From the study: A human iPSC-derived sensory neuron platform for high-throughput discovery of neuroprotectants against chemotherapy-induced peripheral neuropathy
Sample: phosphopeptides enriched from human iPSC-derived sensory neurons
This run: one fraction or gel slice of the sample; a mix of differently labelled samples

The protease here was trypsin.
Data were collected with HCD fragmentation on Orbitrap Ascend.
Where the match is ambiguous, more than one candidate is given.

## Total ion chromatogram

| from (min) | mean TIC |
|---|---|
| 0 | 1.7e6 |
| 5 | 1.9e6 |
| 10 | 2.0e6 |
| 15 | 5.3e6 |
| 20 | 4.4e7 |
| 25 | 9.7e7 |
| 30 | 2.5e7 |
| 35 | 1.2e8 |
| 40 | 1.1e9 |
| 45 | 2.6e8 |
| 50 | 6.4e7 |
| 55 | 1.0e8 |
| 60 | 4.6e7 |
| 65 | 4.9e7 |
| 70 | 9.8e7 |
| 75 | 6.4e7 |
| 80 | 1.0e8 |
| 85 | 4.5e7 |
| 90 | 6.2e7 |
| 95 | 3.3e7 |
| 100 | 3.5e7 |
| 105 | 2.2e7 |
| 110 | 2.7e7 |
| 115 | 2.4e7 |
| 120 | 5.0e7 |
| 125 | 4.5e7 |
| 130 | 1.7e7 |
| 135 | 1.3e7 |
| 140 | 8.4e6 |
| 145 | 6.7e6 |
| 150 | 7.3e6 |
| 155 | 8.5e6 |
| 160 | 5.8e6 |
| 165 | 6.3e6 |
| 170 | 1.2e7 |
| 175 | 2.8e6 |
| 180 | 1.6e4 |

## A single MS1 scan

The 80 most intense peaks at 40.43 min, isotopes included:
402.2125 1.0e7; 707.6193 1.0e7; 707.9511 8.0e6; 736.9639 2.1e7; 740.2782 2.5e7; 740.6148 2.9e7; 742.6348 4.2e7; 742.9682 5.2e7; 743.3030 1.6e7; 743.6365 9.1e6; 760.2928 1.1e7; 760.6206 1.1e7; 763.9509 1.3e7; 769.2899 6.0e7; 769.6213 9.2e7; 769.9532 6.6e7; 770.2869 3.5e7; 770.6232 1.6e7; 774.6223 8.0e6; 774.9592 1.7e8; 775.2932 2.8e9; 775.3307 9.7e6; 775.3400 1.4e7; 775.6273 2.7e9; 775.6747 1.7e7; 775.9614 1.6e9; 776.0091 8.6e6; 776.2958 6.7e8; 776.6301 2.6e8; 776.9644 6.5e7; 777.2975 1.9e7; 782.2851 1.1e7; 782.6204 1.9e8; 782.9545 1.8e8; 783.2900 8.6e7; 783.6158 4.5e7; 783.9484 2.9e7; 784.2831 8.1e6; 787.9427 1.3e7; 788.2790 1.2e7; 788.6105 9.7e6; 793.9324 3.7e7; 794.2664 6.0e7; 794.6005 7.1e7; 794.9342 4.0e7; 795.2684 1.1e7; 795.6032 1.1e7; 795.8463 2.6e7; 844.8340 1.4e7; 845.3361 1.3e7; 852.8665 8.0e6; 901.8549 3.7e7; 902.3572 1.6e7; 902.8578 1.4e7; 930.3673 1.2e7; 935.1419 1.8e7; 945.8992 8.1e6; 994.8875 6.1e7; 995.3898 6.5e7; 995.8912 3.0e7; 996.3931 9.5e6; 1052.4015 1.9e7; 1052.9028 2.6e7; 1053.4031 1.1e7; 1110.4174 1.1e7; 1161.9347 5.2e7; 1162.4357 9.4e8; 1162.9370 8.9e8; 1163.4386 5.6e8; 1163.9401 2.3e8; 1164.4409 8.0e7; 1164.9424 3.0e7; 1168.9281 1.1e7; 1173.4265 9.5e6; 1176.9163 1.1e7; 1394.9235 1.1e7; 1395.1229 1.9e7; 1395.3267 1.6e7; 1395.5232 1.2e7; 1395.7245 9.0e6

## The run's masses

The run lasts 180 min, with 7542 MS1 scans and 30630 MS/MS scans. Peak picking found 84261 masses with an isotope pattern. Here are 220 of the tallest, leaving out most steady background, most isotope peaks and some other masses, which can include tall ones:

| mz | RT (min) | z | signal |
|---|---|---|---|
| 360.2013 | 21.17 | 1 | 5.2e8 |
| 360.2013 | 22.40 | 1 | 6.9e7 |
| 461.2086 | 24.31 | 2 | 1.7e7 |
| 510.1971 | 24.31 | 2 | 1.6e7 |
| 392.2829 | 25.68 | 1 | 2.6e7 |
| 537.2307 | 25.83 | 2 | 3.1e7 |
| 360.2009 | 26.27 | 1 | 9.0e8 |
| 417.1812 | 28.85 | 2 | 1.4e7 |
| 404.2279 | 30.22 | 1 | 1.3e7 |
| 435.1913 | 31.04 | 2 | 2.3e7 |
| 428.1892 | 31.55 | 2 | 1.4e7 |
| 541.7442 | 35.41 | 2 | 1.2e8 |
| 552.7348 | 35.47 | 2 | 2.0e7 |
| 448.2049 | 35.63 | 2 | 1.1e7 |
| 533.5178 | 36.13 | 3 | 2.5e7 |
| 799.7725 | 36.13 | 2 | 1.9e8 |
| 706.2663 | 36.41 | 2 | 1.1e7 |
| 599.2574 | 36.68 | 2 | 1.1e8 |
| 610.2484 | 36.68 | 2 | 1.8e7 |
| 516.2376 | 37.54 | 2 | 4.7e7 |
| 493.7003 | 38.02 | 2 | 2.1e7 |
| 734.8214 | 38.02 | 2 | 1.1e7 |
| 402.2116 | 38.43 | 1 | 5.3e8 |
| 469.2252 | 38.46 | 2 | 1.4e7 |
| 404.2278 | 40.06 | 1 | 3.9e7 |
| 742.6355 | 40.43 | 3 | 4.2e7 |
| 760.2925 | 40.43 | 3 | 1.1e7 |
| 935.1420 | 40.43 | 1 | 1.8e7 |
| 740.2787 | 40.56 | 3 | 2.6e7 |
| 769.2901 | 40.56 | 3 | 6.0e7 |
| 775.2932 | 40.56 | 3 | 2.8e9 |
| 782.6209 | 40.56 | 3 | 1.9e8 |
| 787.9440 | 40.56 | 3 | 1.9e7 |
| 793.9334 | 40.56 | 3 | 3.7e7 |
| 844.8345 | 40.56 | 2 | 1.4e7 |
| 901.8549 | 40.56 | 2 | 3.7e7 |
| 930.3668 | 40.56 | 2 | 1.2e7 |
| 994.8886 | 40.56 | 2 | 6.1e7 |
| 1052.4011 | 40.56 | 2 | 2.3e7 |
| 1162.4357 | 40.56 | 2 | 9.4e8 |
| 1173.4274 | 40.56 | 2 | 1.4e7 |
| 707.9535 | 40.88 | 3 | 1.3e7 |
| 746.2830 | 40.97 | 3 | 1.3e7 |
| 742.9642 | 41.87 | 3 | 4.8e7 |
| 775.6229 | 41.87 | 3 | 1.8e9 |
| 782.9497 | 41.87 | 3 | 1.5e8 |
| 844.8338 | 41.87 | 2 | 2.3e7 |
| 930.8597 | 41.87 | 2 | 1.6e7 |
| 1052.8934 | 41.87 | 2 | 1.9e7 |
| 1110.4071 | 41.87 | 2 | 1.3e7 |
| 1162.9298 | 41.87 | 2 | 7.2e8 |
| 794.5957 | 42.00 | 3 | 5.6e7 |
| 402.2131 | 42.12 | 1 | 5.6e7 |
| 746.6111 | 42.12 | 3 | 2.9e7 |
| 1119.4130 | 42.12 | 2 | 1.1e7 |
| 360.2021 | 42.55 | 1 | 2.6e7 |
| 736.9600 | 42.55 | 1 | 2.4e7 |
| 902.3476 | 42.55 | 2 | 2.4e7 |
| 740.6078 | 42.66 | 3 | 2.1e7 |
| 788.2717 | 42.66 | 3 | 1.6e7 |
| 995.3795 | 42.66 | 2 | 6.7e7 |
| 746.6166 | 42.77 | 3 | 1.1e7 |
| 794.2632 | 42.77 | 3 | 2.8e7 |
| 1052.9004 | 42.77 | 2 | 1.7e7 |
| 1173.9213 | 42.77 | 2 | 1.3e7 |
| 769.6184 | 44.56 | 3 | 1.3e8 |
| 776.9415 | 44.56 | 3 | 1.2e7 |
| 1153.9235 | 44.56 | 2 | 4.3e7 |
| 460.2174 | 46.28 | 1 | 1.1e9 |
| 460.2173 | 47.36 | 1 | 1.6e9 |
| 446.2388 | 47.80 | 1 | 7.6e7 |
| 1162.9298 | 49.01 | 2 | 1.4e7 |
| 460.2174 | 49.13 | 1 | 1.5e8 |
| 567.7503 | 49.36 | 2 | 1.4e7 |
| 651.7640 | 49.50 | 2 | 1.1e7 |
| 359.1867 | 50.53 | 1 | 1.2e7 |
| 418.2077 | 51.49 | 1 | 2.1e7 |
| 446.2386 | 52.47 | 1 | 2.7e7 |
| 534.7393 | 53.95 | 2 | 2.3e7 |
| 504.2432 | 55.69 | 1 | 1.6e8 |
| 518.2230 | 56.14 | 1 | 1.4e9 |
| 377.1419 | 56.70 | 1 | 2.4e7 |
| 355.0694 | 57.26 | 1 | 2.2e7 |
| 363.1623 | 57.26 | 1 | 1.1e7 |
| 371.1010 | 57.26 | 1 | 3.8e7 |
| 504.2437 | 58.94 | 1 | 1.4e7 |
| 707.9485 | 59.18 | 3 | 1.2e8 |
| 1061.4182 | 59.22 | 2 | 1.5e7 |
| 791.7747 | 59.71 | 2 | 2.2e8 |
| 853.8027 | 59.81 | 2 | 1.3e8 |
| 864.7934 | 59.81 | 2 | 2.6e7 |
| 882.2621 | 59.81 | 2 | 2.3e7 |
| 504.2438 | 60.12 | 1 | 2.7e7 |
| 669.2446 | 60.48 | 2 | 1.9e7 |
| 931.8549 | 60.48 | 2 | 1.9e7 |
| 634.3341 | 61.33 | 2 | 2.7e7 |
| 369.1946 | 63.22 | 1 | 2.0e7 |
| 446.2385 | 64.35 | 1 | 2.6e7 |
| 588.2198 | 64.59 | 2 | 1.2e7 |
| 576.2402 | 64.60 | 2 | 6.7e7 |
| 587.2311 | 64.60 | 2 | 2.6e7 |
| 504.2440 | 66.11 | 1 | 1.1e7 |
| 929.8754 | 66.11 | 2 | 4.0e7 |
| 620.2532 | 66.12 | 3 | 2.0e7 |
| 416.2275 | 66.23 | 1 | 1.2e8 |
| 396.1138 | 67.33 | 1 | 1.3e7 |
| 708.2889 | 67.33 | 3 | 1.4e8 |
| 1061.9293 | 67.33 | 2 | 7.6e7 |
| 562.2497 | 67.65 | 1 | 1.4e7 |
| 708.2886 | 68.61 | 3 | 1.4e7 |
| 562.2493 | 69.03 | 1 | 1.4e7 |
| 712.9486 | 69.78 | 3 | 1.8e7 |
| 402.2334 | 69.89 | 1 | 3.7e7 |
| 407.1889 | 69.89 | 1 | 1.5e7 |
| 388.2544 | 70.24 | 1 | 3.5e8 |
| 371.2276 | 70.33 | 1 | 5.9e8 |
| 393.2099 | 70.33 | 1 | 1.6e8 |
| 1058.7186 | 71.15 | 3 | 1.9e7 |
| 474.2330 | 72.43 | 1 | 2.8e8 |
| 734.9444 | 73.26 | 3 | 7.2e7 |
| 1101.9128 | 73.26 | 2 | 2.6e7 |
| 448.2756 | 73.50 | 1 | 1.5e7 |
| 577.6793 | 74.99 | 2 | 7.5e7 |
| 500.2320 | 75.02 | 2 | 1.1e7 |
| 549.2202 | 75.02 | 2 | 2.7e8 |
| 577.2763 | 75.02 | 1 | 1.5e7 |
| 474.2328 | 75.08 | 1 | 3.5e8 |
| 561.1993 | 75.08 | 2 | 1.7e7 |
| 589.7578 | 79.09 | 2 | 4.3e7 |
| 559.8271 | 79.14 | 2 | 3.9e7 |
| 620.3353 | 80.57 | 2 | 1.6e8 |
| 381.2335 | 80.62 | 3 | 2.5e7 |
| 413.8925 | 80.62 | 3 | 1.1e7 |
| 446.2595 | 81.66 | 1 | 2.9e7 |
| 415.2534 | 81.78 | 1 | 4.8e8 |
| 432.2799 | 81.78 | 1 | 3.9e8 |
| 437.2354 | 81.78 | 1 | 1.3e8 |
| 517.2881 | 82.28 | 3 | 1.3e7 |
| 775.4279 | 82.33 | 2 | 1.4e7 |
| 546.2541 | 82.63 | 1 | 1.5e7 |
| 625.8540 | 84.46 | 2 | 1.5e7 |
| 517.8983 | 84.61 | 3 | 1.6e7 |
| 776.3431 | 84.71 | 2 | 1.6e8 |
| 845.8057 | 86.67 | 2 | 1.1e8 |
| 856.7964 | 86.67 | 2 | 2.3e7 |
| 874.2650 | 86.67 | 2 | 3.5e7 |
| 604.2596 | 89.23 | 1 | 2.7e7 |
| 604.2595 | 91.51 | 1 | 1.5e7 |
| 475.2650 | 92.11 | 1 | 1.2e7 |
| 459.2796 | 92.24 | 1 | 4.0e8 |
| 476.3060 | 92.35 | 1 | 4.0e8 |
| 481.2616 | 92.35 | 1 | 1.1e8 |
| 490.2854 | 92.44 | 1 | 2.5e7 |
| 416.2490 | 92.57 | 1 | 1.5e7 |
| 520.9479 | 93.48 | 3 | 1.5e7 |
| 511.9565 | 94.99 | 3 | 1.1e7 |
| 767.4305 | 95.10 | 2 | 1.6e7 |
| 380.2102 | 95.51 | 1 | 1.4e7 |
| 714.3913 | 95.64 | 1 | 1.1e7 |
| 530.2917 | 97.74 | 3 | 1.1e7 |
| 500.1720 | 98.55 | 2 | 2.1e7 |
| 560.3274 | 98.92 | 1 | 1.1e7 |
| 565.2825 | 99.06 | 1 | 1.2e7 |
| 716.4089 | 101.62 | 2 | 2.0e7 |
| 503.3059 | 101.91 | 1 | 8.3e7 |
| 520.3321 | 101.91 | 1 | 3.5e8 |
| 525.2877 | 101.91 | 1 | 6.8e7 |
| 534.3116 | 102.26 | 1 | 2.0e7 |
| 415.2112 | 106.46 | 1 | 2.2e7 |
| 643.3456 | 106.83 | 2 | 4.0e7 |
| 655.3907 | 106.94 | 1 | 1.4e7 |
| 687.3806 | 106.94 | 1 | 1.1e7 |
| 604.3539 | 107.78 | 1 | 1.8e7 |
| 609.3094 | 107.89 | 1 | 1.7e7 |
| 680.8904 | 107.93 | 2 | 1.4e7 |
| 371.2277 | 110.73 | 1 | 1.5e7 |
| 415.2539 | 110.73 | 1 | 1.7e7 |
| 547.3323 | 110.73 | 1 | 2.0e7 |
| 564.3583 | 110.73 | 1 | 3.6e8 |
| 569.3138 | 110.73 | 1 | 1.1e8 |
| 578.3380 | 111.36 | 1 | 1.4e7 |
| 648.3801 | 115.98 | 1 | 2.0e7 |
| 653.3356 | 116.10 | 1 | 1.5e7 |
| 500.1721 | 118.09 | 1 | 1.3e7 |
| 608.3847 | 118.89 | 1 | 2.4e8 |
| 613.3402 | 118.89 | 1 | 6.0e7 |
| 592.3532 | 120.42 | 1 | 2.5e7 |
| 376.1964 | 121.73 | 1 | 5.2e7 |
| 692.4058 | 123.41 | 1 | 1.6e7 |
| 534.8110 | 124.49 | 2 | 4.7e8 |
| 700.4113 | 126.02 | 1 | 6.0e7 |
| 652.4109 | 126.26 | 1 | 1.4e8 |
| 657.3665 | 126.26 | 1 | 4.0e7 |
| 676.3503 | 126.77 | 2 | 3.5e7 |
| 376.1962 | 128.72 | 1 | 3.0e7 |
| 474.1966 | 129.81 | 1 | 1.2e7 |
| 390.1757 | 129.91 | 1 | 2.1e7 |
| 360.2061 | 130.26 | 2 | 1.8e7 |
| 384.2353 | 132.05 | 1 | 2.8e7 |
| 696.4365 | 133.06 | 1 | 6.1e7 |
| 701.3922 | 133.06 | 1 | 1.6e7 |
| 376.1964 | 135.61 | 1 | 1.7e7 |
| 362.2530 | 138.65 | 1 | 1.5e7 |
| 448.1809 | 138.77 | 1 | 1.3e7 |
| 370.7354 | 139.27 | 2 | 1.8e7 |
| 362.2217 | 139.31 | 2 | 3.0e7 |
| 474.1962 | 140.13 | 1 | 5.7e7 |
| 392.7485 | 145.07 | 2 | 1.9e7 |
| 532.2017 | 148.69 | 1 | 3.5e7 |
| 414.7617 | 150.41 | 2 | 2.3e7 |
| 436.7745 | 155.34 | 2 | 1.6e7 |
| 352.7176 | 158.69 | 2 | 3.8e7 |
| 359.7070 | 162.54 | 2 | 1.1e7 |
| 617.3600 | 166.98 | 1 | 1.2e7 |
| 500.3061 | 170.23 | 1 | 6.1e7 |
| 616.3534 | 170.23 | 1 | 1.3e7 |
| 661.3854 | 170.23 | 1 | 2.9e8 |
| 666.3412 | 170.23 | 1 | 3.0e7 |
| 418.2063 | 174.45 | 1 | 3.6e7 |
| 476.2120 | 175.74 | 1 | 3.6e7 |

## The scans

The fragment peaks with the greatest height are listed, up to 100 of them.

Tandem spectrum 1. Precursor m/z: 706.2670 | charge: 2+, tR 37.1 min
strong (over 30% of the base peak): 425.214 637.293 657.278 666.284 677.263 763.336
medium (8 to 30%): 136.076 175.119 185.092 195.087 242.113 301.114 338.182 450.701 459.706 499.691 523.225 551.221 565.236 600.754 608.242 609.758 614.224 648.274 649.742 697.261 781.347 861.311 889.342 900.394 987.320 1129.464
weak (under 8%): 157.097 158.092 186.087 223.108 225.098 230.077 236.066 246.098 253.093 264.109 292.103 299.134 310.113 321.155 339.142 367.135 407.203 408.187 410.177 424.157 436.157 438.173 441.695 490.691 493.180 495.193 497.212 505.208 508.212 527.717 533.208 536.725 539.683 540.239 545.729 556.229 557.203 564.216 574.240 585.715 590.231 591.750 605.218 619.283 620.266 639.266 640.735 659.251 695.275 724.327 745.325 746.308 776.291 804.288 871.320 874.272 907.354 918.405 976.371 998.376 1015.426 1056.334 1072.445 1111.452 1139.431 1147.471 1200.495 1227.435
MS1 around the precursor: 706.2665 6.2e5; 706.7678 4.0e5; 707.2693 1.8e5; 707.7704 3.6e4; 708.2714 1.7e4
Assigned peaks: y(1)+ = 175.119, y(2)+ = 338.182, y(3)+ = 425.214, y(4)+ = 540.239, y(5)+ = 637.293, y(6)+ = 804.288, y(7)+ = 861.311, y(8)+ = 998.376, y(8)++ = 499.691, y(9)++ = 557.203, y(10)++ = 585.715, y(11)+ = 1227.435, y(11)++ = 614.224, y(12)++ = 649.742, b(2)+ = 185.092, b(3)+ = 242.113, b(4)+ = 299.134, b(6)+ = 551.221, b(7)+ = 608.242, b(10)+ = 987.320, y(1)-NH3+ = 158.092, y(2)-NH3+ = 321.155, y(3)-H2O+ = 407.203, y(3)-NH3+ = 408.187, y(5)-H2O+ = 619.283, y(5)-NH3+ = 620.266, y(7)-H3PO4+ = 763.336, y(8)-H3PO4+ = 900.394, y(8)-H3PO4++ = 450.701, y(9)-H3PO4+ = 1015.426, y(9)-H3PO4++ = 508.212, y(10)-H3PO4+ = 1072.445, y(10)-H3PO4++ = 536.725, y(11)-H3PO4+ = 1129.464, y(11)-H3PO4++ = 565.236, y(11)-H2O++ = 605.218, y(12)-H3PO4+ = 1200.495, y(12)-H3PO4++ = 600.754, y(12)-H2O++ = 640.735, b(6)-H2O+ = 533.208, b(7)-H2O+ = 590.231, b(8)-H3PO4+ = 677.263, b(10)-H3PO4+ = 889.342, b(11)-H3PO4+ = 976.371, b(11)-H2O+ = 1056.334, b(12)-H3PO4+ = 1139.431, a(2)+ = 157.097, a(6)+ = 523.225, parent-H3PO4++ = 657.278, parent-H2O++ = 697.261, int AGG = 186.087, int HG = 195.087, int DH-CO = 225.098, int GGD = 230.077, int DH = 253.093, int AGGD = 301.114, int GDH = 310.113, int GGDH = 367.135, imm Y = 136.076
Likeliest peptide: [+42.0106]-AAGGDHGS[+79.9663]PDSYR - confident
Protein: Adenylosuccinate lyase (ADSL, P30566)

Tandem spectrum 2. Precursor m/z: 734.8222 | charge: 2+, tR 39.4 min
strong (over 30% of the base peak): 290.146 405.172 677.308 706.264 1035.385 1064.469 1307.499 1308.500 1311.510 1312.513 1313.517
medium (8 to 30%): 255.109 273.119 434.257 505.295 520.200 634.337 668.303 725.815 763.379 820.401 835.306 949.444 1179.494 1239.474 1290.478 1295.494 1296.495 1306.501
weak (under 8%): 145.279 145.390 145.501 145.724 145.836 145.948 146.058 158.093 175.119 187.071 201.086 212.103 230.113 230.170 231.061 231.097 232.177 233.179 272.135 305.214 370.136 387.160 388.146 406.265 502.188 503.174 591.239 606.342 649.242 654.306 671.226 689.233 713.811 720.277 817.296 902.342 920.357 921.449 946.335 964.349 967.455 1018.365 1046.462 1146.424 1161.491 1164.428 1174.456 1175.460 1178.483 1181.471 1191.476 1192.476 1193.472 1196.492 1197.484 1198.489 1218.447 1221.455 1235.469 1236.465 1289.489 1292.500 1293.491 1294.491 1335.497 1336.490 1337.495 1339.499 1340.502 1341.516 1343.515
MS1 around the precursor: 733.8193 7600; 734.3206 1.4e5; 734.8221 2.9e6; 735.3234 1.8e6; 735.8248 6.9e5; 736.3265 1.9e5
Assigned peaks: y(2)+ = 290.146, y(3)+ = 405.172, y(4)+ = 520.200, y(5)+ = 649.242, y(6)+ = 706.264, y(7)+ = 835.306, y(8)+ = 964.349, y(9)+ = 1035.385, b(1)+ = 434.257, b(2)+ = 505.295, b(3)+ = 634.337, b(4)+ = 763.379, b(5)+ = 820.401, b(6)+ = 949.444, b(7)+ = 1064.469, b(8)+ = 1179.494, b(9)++ = 668.303, y(2)-H2O+ = 272.135, y(2)-NH3+ = 273.119, y(3)-H2O+ = 387.160, y(3)-NH3+ = 388.146, y(4)-H2O+ = 502.188, y(4)-NH3+ = 503.174, y(6)-NH3+ = 689.233, y(7)-H2O+ = 817.296, y(8)-H2O+ = 946.335, y(9)-NH3+ = 1018.365, b(7)-H2O+ = 1046.462, b(8)-H2O+ = 1161.491, a(1)+ = 406.265, a(3)+ = 606.342, a(6)+ = 921.449, parent-H2O++ = 725.815, int EG = 187.071, int AE = 201.086, int DD = 231.061, intact tag = 305.214
Likeliest peptide: [+304.2071]-EAEEGEDDRD - confident
Protein: Heterogeneous nuclear ribonucleoproteins C1/C2 (HNRNPC, P07910) (or a close relative)

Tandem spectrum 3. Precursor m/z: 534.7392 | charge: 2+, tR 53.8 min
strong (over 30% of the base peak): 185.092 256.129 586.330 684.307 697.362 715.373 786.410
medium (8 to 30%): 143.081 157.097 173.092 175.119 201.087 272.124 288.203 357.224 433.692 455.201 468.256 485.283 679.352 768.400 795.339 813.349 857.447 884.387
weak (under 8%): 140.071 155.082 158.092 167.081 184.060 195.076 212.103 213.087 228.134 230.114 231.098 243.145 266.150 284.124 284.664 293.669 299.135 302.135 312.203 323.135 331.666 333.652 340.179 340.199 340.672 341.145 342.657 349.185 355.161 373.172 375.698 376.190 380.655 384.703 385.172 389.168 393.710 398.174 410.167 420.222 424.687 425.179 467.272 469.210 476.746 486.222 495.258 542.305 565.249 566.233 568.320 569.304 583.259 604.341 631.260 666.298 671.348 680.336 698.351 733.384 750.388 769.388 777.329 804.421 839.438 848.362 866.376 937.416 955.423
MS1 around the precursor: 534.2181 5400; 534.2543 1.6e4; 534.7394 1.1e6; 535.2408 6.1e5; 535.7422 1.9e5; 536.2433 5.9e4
Assigned peaks: y(1)+ = 175.119, y(2)+ = 288.203, y(3)+ = 455.201, y(4)+ = 583.259, y(5)+ = 684.307, y(5)++ = 342.657, y(6)+ = 813.349, y(7)+ = 884.387, y(8)+ = 955.423, b(2)+ = 185.092, b(3)+ = 256.129, b(4)+ = 385.172, b(5)+ = 486.222, y(1)-NH3+ = 158.092, y(3)-H3PO4+ = 357.224, y(4)-H3PO4+ = 485.283, y(4)-H2O+ = 565.249, y(4)-NH3+ = 566.233, y(4)-H3PO4++ = 243.145, y(5)-H3PO4+ = 586.330, y(5)-H2O+ = 666.298, y(5)-H3PO4++ = 293.669, y(5)-H2O++ = 333.652, y(6)-H3PO4+ = 715.373, y(6)-H2O+ = 795.339, y(6)-H2O++ = 398.174, y(7)-H3PO4+ = 786.410, y(7)-H2O+ = 866.376, y(7)-H3PO4++ = 393.710, y(7)-H2O++ = 433.692, y(8)-H3PO4+ = 857.447, y(8)-H2O+ = 937.416, y(8)-H2O++ = 469.210, b(2)-H2O+ = 167.081, a(2)+ = 157.097, a(3)+ = 228.134, int AA = 143.081, int AE-CO = 173.092, int AE = 201.087, int TQ-H2O = 212.103, int ET-H2O = 213.087, int TQ = 230.114, int ET = 231.098, int AAE = 272.124, int AET-H2O = 284.124, int AET = 302.135, int AAET = 373.172
Likeliest peptide: [+42.0106]-AAAETQS[+79.9663]LR - confident
Protein: Serine/threonine-protein kinase PRP4 homolog (PRP4K, Q13523)

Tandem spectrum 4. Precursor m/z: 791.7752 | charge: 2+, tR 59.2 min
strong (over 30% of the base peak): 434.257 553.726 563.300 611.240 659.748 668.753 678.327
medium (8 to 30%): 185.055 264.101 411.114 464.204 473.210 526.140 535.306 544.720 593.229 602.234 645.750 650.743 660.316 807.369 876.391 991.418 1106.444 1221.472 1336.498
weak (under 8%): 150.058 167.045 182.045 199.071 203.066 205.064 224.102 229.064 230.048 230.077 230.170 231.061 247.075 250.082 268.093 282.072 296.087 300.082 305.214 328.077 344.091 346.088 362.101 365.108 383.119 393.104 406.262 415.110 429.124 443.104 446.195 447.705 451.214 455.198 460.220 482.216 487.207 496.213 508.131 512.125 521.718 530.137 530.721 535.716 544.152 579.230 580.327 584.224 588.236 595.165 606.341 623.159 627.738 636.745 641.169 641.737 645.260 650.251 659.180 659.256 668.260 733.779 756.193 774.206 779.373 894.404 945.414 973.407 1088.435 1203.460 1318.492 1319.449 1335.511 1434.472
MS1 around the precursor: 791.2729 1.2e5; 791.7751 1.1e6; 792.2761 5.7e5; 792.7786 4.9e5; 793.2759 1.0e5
Assigned peaks: y(1)+ = 150.058, y(2)+ = 264.101, b(1)+ = 434.257, b(2)+ = 563.300, b(3)+ = 678.327, b(4)+ = 807.369, b(8)+ = 1319.449, y(2)-NH3+ = 247.075, y(3)-NH3+ = 362.101, b(3)-H2O+ = 660.316, b(5)-H3PO4+ = 876.391, b(6)-H3PO4+ = 991.418, b(7)-H3PO4+ = 1106.444, b(8)-H3PO4+ = 1221.472, b(9)-H3PO4+ = 1335.511, a(1)+ = 406.262, a(2)+ = 535.306, a(4)+ = 779.373, int DDD = 346.088, intact tag = 305.214
Likeliest peptide: [+304.2071]-EEDES[+79.9663]DDDNM - confident
Protein: Proteasome subunit alpha type-3 (PSMA3, P25788)

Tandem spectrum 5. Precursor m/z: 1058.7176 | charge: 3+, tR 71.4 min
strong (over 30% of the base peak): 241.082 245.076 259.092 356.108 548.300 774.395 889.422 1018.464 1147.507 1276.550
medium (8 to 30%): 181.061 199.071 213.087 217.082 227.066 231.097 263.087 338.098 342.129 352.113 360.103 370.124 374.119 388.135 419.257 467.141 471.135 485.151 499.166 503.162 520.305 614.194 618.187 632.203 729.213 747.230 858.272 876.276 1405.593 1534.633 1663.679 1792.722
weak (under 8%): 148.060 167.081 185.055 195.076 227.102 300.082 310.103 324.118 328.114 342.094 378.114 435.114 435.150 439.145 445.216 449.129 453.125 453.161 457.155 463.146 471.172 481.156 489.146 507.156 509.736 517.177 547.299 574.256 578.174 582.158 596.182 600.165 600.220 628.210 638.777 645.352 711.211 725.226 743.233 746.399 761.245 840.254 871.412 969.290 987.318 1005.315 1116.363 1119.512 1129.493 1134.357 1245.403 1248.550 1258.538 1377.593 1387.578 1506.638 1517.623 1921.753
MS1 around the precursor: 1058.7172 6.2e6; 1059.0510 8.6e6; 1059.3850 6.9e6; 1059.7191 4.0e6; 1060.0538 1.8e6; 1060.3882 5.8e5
Assigned peaks: y(2)+ = 263.087, y(3)+ = 378.114, y(4)+ = 507.156, b(1)+ = 419.257, b(2)+ = 548.300, b(3)+ = 645.352, b(4)+ = 774.395, b(5)+ = 889.422, b(6)+ = 1018.464, b(7)+ = 1147.507, b(8)+ = 1276.550, b(9)+ = 1405.593, b(10)+ = 1534.633, b(11)+ = 1663.679, b(12)+ = 1792.722, b(13)+ = 1921.753, y(2)-H2O+ = 245.076, y(3)-H2O+ = 360.103, y(4)-H2O+ = 489.146, y(5)-H2O+ = 618.187, y(6)-H2O+ = 747.230, y(7)-H2O+ = 876.276, b(5)-H2O+ = 871.412, b(7)-H2O+ = 1129.493, b(8)-H2O+ = 1258.538, b(9)-H2O+ = 1387.578, a(2)+ = 520.305, a(4)+ = 746.399, a(7)+ = 1119.512, a(8)+ = 1248.550, a(9)+ = 1377.593, a(10)+ = 1506.638, int EP = 227.102, int EE-CO = 231.097, int EE-H2O = 241.082, int EE = 259.092, int PED-H2O = 324.118, int PED = 342.129, int EDE-H2O = 356.108, int EEE-H2O = 370.124, int EDE = 374.119, int EEE = 388.135, int EPED = 471.172, int EDEE = 503.162, int EEEE = 517.177
Likeliest peptide: [+304.2071]-NEPEDEEEEEEEEDEDEEEEDED - confident
Protein: High mobility group protein B2 (HMGB2, P26583)

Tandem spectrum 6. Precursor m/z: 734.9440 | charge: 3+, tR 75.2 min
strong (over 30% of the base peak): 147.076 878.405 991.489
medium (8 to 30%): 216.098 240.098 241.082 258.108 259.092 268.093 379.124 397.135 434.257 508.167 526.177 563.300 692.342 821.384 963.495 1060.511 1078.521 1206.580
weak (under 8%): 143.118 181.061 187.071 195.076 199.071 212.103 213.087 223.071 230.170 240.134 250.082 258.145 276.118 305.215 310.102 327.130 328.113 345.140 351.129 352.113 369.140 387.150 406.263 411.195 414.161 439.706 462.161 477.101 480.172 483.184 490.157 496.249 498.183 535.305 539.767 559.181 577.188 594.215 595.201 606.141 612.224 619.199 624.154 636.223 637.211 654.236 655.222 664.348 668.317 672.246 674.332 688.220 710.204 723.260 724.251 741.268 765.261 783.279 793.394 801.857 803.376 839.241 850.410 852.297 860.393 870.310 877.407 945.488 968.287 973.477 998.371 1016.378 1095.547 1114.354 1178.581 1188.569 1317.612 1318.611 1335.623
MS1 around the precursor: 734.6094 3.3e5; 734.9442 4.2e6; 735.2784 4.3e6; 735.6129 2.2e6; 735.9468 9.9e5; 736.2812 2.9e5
Assigned peaks: y(1)+ = 147.076, y(2)+ = 276.118, b(1)+ = 434.257, b(2)+ = 563.300, b(3)+ = 692.342, b(4)+ = 821.384, b(5)+ = 878.405, b(6)+ = 991.489, b(7)+ = 1078.521, b(8)+ = 1206.580, b(9)+ = 1335.623, y(2)-H2O+ = 258.108, y(2)-NH3+ = 259.092, y(3)-H2O+ = 387.150, y(9)-H3PO4+ = 1114.354, b(3)-H2O+ = 674.332, b(4)-H2O+ = 803.376, b(5)-H2O+ = 860.393, b(6)-H2O+ = 973.477, b(7)-H2O+ = 1060.511, b(8)-H2O+ = 1188.569, b(9)-H2O+ = 1317.612, a(1)+ = 406.263, a(2)+ = 535.305, a(3)+ = 664.348, a(4)+ = 793.394, a(5)+ = 850.410, a(6)+ = 963.495, a(8)+ = 1178.581, int EG = 187.071, int SQ = 216.098, int GIS-H2O = 240.134, int GIS = 258.145, int SQE-H2O = 327.130, int SQE = 345.140, intact tag = 305.215, b(9)-H2O+ isotope = 1318.611
Likeliest peptide: [+304.2071]-EEEEGISQES[+79.9663]S[+79.9663]EEEQ - confident
Protein: High mobility group protein HMG-I/HMG-Y (HMGA1, P17096)

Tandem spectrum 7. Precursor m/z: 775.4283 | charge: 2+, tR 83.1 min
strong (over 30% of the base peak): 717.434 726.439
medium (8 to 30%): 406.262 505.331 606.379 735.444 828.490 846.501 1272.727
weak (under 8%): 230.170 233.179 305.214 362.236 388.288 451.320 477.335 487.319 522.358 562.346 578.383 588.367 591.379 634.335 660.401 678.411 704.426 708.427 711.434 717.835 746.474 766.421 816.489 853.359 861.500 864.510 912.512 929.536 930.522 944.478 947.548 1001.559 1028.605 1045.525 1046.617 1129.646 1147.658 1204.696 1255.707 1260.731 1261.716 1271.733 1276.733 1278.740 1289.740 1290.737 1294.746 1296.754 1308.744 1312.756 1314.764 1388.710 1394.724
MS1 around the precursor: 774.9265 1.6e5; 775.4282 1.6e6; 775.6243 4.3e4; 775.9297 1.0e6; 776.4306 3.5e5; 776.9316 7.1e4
Assigned peaks: y(1)+ = 451.320, y(2)+ = 522.358, y(6)+ = 944.478, y(7)+ = 1045.525, b(1)+ = 406.262, b(2)+ = 505.331, b(3)+ = 606.379, b(6)+ = 861.500, y(3)-H3PO4+ = 591.379, y(4)-H3PO4+ = 678.411, y(6)-H3PO4+ = 846.501, y(7)-H3PO4+ = 947.548, y(8)-H3PO4+ = 1046.617, b(2)-H2O+ = 487.319, b(3)-H2O+ = 588.367, b(7)-H3PO4+ = 930.522, b(8)-H3PO4+ = 1001.559, a(2)+ = 477.335, a(3)+ = 578.383, parent-H3PO4++ = 726.439, parent-H2O++ = 766.421, intact tag = 305.214
Likeliest peptide: [+304.2071]-TVTPASS[+79.9663]AK[+304.2071] - confident
Protein: Dihydropyrimidinase-related protein 2 (DPYSL2, Q16555)

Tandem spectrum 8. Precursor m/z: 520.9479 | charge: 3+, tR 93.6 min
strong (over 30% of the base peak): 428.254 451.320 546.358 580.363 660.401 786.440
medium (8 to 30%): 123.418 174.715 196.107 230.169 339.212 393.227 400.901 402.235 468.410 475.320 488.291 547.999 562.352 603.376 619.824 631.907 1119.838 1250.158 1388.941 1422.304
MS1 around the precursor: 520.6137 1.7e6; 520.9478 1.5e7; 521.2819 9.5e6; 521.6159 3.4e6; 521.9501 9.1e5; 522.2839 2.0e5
Assigned peaks: y(1)+ = 451.320, y(2)+ = 580.363, y(3)++ = 339.212, b(2)+ = 475.320, b(3)+ = 546.358, b(4)+ = 603.376, b(5)+ = 660.401, y(2)-H2O+ = 562.352, y(5)-H3PO4++ = 402.235, b(7)-H3PO4+ = 786.440, parent-H3PO4+++ = 488.291
Likeliest peptide: [+304.2071]-LGAGGGS[+79.9663]PEK[+304.2071] - confident
Protein: E3 ubiquitin-protein ligase CHIP (STUB1, Q9UNE7)

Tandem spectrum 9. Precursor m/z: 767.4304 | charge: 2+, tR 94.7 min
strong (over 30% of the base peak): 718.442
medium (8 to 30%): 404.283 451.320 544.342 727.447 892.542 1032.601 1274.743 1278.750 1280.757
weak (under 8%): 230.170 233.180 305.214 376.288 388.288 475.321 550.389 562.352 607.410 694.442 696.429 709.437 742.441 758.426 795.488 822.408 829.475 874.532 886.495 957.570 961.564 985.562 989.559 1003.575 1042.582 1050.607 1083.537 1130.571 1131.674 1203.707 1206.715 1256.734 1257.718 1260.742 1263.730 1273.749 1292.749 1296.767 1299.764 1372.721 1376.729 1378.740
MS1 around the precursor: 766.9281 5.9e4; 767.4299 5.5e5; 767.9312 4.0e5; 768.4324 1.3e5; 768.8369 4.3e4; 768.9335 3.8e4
Assigned peaks: y(1)+ = 451.320, y(2)+ = 550.389, y(3)+ = 607.410, y(4)+ = 694.442, y(5)+ = 795.488, y(6)+ = 892.542, y(8)+ = 1130.571, b(1)+ = 404.283, b(2)+ = 475.321, b(8)+ = 1083.537, y(6)-H2O+ = 874.532, y(7)-H3PO4+ = 961.564, y(8)-H3PO4+ = 1032.601, b(3)-H3PO4+ = 544.342, b(5)-H3PO4+ = 742.441, b(5)-H2O+ = 822.408, b(6)-H3PO4+ = 829.475, b(7)-H3PO4+ = 886.495, b(8)-H3PO4+ = 985.562, a(1)+ = 376.288, parent-H3PO4++ = 718.442, parent-H2O++ = 758.426, intact tag = 305.214
Likeliest peptide: [+304.2071]-VAS[+79.9663]PTSGVK[+304.2071] - confident
Protein: Insulin receptor substrate 2 (IRS2, Q9Y4H2)

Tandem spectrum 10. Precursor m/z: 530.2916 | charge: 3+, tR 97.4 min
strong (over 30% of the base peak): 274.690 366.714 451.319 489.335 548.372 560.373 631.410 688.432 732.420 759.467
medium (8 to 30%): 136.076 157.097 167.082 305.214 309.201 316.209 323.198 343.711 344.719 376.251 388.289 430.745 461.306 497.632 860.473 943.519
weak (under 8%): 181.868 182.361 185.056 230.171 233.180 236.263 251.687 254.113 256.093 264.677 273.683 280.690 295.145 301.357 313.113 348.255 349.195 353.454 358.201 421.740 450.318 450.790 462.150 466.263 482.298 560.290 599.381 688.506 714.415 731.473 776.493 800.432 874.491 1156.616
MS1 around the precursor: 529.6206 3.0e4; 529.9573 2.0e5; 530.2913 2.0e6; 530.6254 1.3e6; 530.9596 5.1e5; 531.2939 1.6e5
Assigned peaks: y(1)+ = 451.319, y(2)+ = 548.372, y(2)++ = 274.690, b(1)+ = 376.251, b(2)+ = 489.335, b(3)+ = 560.373, b(4)+ = 631.410, b(5)+ = 688.432, b(6)+ = 759.467, b(7)+ = 874.491, y(3)-H3PO4++ = 309.201, y(4)-H3PO4+ = 732.420, y(4)-H3PO4++ = 366.714, y(6)-H3PO4+ = 860.473, y(6)-H3PO4++ = 430.745, y(7)-H3PO4++ = 466.263, b(8)-H3PO4+ = 943.519, a(1)+ = 348.255, a(6)+ = 731.473, parent-H3PO4+++ = 497.632, intact tag = 305.214
Likeliest peptide: [+304.2071]-ALAAGADS[+79.9663]PK[+304.2071] - confident
Protein: TBC1 domain family member 10B (TBC1D10B, Q4KMP7)

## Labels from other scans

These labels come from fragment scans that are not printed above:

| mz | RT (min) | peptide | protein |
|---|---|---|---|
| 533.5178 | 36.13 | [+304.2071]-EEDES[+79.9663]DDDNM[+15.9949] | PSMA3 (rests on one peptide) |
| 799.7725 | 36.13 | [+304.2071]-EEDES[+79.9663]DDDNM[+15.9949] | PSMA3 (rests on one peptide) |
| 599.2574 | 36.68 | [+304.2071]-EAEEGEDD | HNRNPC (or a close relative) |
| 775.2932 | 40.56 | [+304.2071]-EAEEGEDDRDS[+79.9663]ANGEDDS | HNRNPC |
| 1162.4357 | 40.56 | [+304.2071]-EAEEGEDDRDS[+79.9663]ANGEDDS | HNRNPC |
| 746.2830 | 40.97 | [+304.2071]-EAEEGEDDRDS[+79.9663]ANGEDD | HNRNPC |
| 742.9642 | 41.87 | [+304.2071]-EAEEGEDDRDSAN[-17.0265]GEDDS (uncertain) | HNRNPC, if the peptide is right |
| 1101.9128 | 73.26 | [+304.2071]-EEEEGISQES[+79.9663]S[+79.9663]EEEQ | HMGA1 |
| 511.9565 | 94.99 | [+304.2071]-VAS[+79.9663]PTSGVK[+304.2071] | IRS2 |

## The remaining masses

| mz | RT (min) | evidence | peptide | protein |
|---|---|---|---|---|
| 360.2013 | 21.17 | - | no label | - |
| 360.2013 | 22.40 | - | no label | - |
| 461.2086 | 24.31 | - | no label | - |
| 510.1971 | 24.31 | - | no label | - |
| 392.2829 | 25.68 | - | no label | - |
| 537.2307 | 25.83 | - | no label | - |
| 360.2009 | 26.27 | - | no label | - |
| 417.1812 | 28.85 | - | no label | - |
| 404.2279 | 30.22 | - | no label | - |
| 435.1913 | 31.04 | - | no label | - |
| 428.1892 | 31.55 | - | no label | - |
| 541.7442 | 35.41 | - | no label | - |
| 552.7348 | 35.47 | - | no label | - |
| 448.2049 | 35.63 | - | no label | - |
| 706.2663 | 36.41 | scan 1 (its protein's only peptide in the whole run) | [+42.0106]-AAGGDHGS[+79.9663]PDSYR | ADSL (rests on one peptide) |
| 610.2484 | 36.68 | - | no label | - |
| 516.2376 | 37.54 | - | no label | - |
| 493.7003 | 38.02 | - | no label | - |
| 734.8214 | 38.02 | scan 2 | [+304.2071]-EAEEGEDDRD | HNRNPC (or a close relative) |
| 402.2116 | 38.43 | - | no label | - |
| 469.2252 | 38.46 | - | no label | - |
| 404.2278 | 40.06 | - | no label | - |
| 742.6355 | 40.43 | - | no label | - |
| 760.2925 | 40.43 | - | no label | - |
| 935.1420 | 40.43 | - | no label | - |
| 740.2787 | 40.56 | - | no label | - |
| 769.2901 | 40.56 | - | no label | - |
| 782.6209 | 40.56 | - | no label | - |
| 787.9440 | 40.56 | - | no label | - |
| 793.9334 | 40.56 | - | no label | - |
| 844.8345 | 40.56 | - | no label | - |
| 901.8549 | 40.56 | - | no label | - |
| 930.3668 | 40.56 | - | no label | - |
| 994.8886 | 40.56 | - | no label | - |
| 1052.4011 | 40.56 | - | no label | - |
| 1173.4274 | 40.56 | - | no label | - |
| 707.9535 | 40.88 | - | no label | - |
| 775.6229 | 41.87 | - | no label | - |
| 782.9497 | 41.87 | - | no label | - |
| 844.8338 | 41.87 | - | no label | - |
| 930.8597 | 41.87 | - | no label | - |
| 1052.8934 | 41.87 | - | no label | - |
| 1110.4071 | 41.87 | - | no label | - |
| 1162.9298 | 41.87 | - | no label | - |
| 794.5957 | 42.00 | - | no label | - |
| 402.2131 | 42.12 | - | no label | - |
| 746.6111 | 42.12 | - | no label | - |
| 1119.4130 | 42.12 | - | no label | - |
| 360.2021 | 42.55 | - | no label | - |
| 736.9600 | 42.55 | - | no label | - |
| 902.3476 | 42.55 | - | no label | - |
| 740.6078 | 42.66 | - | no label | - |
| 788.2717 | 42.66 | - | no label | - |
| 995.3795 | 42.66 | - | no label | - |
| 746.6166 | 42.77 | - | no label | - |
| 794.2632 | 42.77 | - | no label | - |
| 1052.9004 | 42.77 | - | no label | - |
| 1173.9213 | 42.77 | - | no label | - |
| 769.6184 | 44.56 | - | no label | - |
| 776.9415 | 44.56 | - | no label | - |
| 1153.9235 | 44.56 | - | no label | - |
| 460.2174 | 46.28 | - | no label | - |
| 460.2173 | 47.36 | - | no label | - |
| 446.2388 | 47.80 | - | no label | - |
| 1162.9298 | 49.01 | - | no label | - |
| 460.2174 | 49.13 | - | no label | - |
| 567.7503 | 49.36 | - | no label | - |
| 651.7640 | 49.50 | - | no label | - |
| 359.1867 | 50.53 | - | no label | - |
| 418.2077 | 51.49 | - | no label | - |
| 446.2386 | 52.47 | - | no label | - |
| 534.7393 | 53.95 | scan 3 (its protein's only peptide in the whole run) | [+42.0106]-AAAETQS[+79.9663]LR | PRP4K (rests on one peptide) |
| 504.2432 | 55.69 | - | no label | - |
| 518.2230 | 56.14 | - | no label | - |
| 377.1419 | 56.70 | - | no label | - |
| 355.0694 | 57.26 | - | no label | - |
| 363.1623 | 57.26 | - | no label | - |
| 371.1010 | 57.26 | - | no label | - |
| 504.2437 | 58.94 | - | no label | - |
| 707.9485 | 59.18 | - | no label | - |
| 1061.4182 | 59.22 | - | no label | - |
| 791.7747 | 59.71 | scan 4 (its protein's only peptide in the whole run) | [+304.2071]-EEDES[+79.9663]DDDNM | PSMA3 (rests on one peptide) |
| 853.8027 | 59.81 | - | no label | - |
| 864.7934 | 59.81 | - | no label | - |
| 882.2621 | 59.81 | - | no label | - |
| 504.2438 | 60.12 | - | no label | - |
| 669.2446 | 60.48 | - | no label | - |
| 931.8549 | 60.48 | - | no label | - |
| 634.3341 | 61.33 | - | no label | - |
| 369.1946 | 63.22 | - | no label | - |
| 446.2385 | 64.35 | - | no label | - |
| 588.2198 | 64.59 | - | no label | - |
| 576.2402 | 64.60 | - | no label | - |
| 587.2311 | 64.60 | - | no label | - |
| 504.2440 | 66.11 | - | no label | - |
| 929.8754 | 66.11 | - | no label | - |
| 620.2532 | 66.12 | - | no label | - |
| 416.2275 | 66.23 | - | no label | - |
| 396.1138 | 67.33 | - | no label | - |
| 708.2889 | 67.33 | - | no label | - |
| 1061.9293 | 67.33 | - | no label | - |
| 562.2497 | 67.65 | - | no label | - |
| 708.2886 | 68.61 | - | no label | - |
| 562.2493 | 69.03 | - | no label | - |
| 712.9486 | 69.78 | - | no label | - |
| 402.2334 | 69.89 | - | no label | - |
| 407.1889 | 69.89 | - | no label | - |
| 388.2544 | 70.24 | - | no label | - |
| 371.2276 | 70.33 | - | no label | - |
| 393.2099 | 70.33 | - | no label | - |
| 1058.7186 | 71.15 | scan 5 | [+304.2071]-NEPEDEEEEEEEEDEDEEEEDED | HMGB2 |
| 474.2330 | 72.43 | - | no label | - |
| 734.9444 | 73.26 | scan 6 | [+304.2071]-EEEEGISQES[+79.9663]S[+79.9663]EEEQ | HMGA1 |
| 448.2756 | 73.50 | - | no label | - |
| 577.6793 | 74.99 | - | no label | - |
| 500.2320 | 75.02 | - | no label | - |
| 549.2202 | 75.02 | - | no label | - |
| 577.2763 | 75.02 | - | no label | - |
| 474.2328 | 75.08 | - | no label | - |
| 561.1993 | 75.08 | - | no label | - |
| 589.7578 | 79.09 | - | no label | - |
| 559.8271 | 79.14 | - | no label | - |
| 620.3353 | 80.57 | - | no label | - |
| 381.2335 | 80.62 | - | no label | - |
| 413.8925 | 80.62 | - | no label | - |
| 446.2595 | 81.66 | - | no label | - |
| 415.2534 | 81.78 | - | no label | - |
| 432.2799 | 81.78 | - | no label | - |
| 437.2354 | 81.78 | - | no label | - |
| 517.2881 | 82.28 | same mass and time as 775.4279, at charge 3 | [+304.2071]-TVTPASS[+79.9663]AK[+304.2071] | DPYSL2 |
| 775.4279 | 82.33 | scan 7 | [+304.2071]-TVTPASS[+79.9663]AK[+304.2071] | DPYSL2 |
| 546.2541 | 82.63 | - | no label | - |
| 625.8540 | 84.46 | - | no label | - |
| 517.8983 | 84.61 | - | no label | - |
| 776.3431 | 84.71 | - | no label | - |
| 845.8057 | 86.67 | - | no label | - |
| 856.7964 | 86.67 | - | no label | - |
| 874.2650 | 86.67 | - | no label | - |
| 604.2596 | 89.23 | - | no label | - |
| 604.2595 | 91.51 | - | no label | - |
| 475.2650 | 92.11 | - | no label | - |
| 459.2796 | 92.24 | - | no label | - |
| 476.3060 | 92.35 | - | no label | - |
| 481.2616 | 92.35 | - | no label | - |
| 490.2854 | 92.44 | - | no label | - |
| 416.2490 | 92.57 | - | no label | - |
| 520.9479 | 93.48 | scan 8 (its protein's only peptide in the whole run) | [+304.2071]-LGAGGGS[+79.9663]PEK[+304.2071] | STUB1 (rests on one peptide) |
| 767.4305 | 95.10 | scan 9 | [+304.2071]-VAS[+79.9663]PTSGVK[+304.2071] | IRS2 |
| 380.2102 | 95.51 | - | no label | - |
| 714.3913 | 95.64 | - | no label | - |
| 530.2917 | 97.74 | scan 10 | [+304.2071]-ALAAGADS[+79.9663]PK[+304.2071] | TBC1D10B |
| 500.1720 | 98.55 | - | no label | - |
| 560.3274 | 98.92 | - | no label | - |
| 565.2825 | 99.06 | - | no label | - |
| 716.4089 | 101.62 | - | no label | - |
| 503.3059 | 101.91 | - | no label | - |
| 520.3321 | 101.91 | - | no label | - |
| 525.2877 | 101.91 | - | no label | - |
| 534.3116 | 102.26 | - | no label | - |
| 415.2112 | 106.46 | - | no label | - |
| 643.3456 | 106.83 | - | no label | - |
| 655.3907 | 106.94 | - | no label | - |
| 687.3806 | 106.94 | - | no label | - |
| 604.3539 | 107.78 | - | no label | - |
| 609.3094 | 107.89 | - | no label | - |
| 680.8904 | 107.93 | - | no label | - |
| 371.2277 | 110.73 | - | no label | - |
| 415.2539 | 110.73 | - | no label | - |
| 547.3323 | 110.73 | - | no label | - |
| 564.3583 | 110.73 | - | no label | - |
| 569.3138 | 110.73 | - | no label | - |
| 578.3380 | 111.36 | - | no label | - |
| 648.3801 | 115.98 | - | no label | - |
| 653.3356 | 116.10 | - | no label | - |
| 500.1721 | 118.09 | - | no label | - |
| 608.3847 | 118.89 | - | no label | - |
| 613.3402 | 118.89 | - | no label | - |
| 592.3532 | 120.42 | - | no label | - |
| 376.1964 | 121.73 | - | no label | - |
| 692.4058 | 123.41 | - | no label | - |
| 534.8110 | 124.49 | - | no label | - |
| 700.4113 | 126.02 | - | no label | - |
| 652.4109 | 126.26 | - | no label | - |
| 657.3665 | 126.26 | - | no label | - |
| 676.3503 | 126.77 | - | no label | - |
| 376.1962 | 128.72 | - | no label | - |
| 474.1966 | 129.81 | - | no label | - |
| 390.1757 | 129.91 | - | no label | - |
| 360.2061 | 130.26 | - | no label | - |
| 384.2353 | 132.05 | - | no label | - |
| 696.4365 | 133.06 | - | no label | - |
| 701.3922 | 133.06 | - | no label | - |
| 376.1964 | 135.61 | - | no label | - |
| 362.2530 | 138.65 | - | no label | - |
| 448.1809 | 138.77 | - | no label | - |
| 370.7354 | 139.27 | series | likely an ethoxylated polymer, in a series 44.026 Da apart in neutral mass | - |
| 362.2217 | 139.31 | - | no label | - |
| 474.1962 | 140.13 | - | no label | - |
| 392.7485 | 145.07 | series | likely an ethoxylated polymer, in a series 44.026 Da apart in neutral mass | - |
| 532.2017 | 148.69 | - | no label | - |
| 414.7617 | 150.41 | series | likely an ethoxylated polymer, in a series 44.026 Da apart in neutral mass | - |
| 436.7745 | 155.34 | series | likely an ethoxylated polymer, in a series 44.026 Da apart in neutral mass | - |
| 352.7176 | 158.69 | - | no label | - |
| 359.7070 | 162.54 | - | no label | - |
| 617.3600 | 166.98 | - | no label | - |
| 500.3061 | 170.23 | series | likely an ethoxylated polymer, in a series 44.026 Da apart in neutral mass | - |
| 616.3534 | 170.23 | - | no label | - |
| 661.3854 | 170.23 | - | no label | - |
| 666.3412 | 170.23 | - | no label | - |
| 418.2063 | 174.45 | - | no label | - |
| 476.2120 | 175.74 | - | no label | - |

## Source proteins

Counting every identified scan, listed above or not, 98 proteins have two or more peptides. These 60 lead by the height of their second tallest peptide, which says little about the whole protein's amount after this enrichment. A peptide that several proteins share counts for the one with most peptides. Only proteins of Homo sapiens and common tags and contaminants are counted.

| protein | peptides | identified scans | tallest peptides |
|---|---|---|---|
| Heterogeneous nuclear ribonucleoproteins C1/C2 (HNRNPC, P07910) | 12 | 160 | 2.8e9 1.1e8 1.3e7 |
| Glial fibrillary acidic protein (GFAP, P14136) | 18 | 231 | 5.9e6 1.3e6 6.3e5 |
| High mobility group protein B2 (HMGB2, P26583) | 5 | 34 | 1.9e7 8.7e5 8.0e5 |
| Vimentin (VIM, P08670) | 17 | 235 | 7.8e5 5.4e5 5.4e5 |
| Tubulin alpha-1A chain (TUBA1A, Q71U36) (or a close relative) | 7 | 31 | 9.4e5 4.0e5 2.4e5 |
| Tubulin beta-4B chain (TUBB4B, P68371) (or a close relative) | 7 | 26 | 5.7e5 3.9e5 2.7e5 |
| High mobility group protein HMG-I/HMG-Y (HMGA1, P17096) | 3 | 76 | 7.2e7 2.0e5 4.9e4 |
| TBC1 domain family member 10B (TBC1D10B, Q4KMP7) | 2 | 18 | 1.1e7 1.9e5 |
| Heterogeneous nuclear ribonucleoprotein A1 (HNRNPA1, P09651) (or a close relative) | 3 | 7 | 2.6e5 1.8e5 0 |
| Protein scribble homolog (SCRIB, Q14160) | 7 | 15 | 1.3e6 1.4e5 8.7e4 |
| 60 kDa heat shock protein, mitochondrial (HSPD1, P10809) | 5 | 10 | 2.7e5 1.4e5 7.3e4 |
| Nestin (NES, P48681) | 6 | 11 | 1.9e5 1.1e5 2.7e4 |
| Non-selective voltage-gated ion channel VDAC1 (VDAC1, P21796) | 3 | 19 | 1.0e5 9.0e4 5.6e4 |
| Actin, cytoplasmic 1 (ACTB, P60709) (or a close relative) | 6 | 45 | 7.1e5 8.2e4 5.7e4 |
| Streptavidin (P22629, Streptomyces avidinii), a common contaminant | 7 | 21 | 1.7e5 8.0e4 5.7e4 |
| Histone H4 (H4C1, P62805) | 3 | 12 | 1.1e5 8.0e4 2.5e4 |
| Trifunctional enzyme subunit beta, mitochondrial (HADHB, P55084) | 3 | 5 | 1.8e5 7.9e4 1.5e4 |
| Spectrin beta chain, non-erythrocytic 1 (SPTBN1, Q01082) | 5 | 9 | 1.2e5 7.0e4 1.6e4 |
| Endoplasmic reticulum chaperone BiP (HSPA5, P11021) | 2 | 6 | 3.7e5 7.0e4 |
| Dihydropyrimidinase-related protein 2 (DPYSL2, Q16555) | 3 | 25 | 1.4e7 6.9e4 1.4e4 |
| Glyceraldehyde-3-phosphate dehydrogenase (GAPDH, P04406) | 3 | 9 | 1.0e5 6.5e4 3.1e4 |
| Ras-related protein Rab-5A (RAB5A, P20339) | 2 | 6 | 3.5e5 6.3e4 |
| ATP synthase F(1) complex subunit beta, mitochondrial (ATP5F1B, P06576) | 4 | 5 | 8.9e4 6.2e4 4.2e4 |
| Prelamin-A/C (LMNA, P02545) | 2 | 5 | 2.8e5 5.9e4 |
| Histone H2B type 3-B (H2BC26, Q8N257) (or a close relative) | 3 | 12 | 3.1e5 5.5e4 1.3e4 |
| Heterogeneous nuclear ribonucleoprotein F (HNRNPF, P52597) | 3 | 5 | 7.0e4 5.2e4 1.4e4 |
| Thioredoxin-related transmembrane protein 1 (TMX1, Q9H3N1) | 2 | 3 | 1.3e5 5.1e4 |
| Creatine kinase B-type (CKB, P12277) | 4 | 5 | 2.6e5 4.7e4 3.2e4 |
| Splicing factor 45 (RBM17, Q96I25) | 2 | 5 | 5.0e4 4.6e4 |
| Histone H2AX (H2AX, P16104) | 3 | 4 | 5.5e4 4.4e4 4.3e4 |
| RNA polymerase-associated protein CTR9 homolog (CTR9, Q6PD62) | 2 | 4 | 2.1e5 4.4e4 |
| Cofilin-1 (CFL1, P23528) | 4 | 6 | 1.5e5 4.3e4 1.6e4 |
| Spectrin alpha chain, non-erythrocytic 1 (SPTAN1, Q13813) | 3 | 5 | 1.1e5 4.1e4 9400 |
| Microtubule-associated protein 1B (MAP1B, P46821) | 4 | 6 | 2.0e5 3.6e4 3.1e4 |
| Cytochrome b-c1 complex subunit 1, mitochondrial (UQCRC1, P31930) | 2 | 3 | 1.3e5 3.5e4 |
| Septin-2 (SEPTIN2, Q15019) | 2 | 13 | 9.6e4 3.3e4 |
| Calnexin (CANX, P27824) | 2 | 17 | 6.6e6 3.2e4 |
| Protein disulfide-isomerase A3 (PDIA3, P30101) | 4 | 6 | 7.1e4 3.1e4 2.3e4 |
| Peroxiredoxin-5, mitochondrial (PRDX5, P30044) | 2 | 2 | 7.2e4 3.1e4 |
| 3-ketoacyl-CoA thiolase, mitochondrial (ACAA2, P42765) | 2 | 4 | 6.5e5 2.9e4 |
| Insulin receptor substrate 2 (IRS2, Q9Y4H2) | 2 | 24 | 1.6e7 2.8e4 |
| Calreticulin (CALR, P27797) | 3 | 4 | 2.2e5 2.7e4 2.4e4 |
| Guanine nucleotide-binding protein G(I)/G(S)/G(T) subunit beta-1 (GNB1, P62873) | 3 | 5 | 1.5e5 2.6e4 1.6e4 |
| Endoplasmin (HSP90B1, P14625) | 3 | 5 | 4.4e4 2.6e4 0 |
| Cytoplasmic dynein 1 heavy chain 1 (DYNC1H1, Q14204) | 3 | 4 | 1.2e5 2.6e4 1.9e4 |
| Heterogeneous nuclear ribonucleoprotein U-like protein 2 (HNRNPUL2, Q1KMD3) | 2 | 3 | 4.0e4 2.6e4 |
| Heterogeneous nuclear ribonucleoprotein R (HNRNPR, O43390) | 3 | 7 | 3.4e4 2.5e4 1.9e4 |
| Neural cell adhesion molecule 1 (NCAM1, P13591) | 2 | 3 | 4.5e4 2.2e4 |
| Peroxisomal acyl-coenzyme A oxidase 1 (ACOX1, Q15067) | 4 | 5 | 2.2e4 2.1e4 1.6e4 |
| Pleckstrin homology domain-containing family A member 6 (PLEKHA6, Q9Y2H5) | 2 | 2 | 3.6e4 2.1e4 |
| Trifunctional enzyme subunit alpha, mitochondrial (HADHA, P40939) | 3 | 5 | 6.3e4 2.0e4 1.3e4 |
| Glutamate dehydrogenase 1, mitochondrial (GLUD1, P00367) | 2 | 2 | 3.0e4 1.9e4 |
| Heat shock protein HSP 90-alpha (HSP90AA1, P07900) | 4 | 7 | 4.4e4 1.8e4 1.4e4 |
| Sarcoplasmic/endoplasmic reticulum calcium ATPase 2 (ATP2A2, P16615) | 2 | 3 | 1.2e5 1.8e4 |
| Clusterin (CLU, P10909) | 4 | 5 | 2.9e5 1.7e4 0 |
| Heat shock protein HSP 90-beta (HSP90AB1, P08238) | 4 | 5 | 2.5e4 1.7e4 1.6e4 |
| Protein disulfide-isomerase A4 (PDIA4, P13667) | 2 | 2 | 3.6e4 1.6e4 |
| Heterogeneous nuclear ribonucleoprotein K (HNRNPK, P61978) | 2 | 2 | 4.2e4 1.5e4 |
| Heterogeneous nuclear ribonucleoprotein H3 (HNRNPH3, P31942) | 2 | 2 | 2.5e4 1.4e4 |
| Cytoplasmic dynein 1 intermediate chain 2 (DYNC1I2, Q13409) | 2 | 4 | 3.0e4 1.3e4 |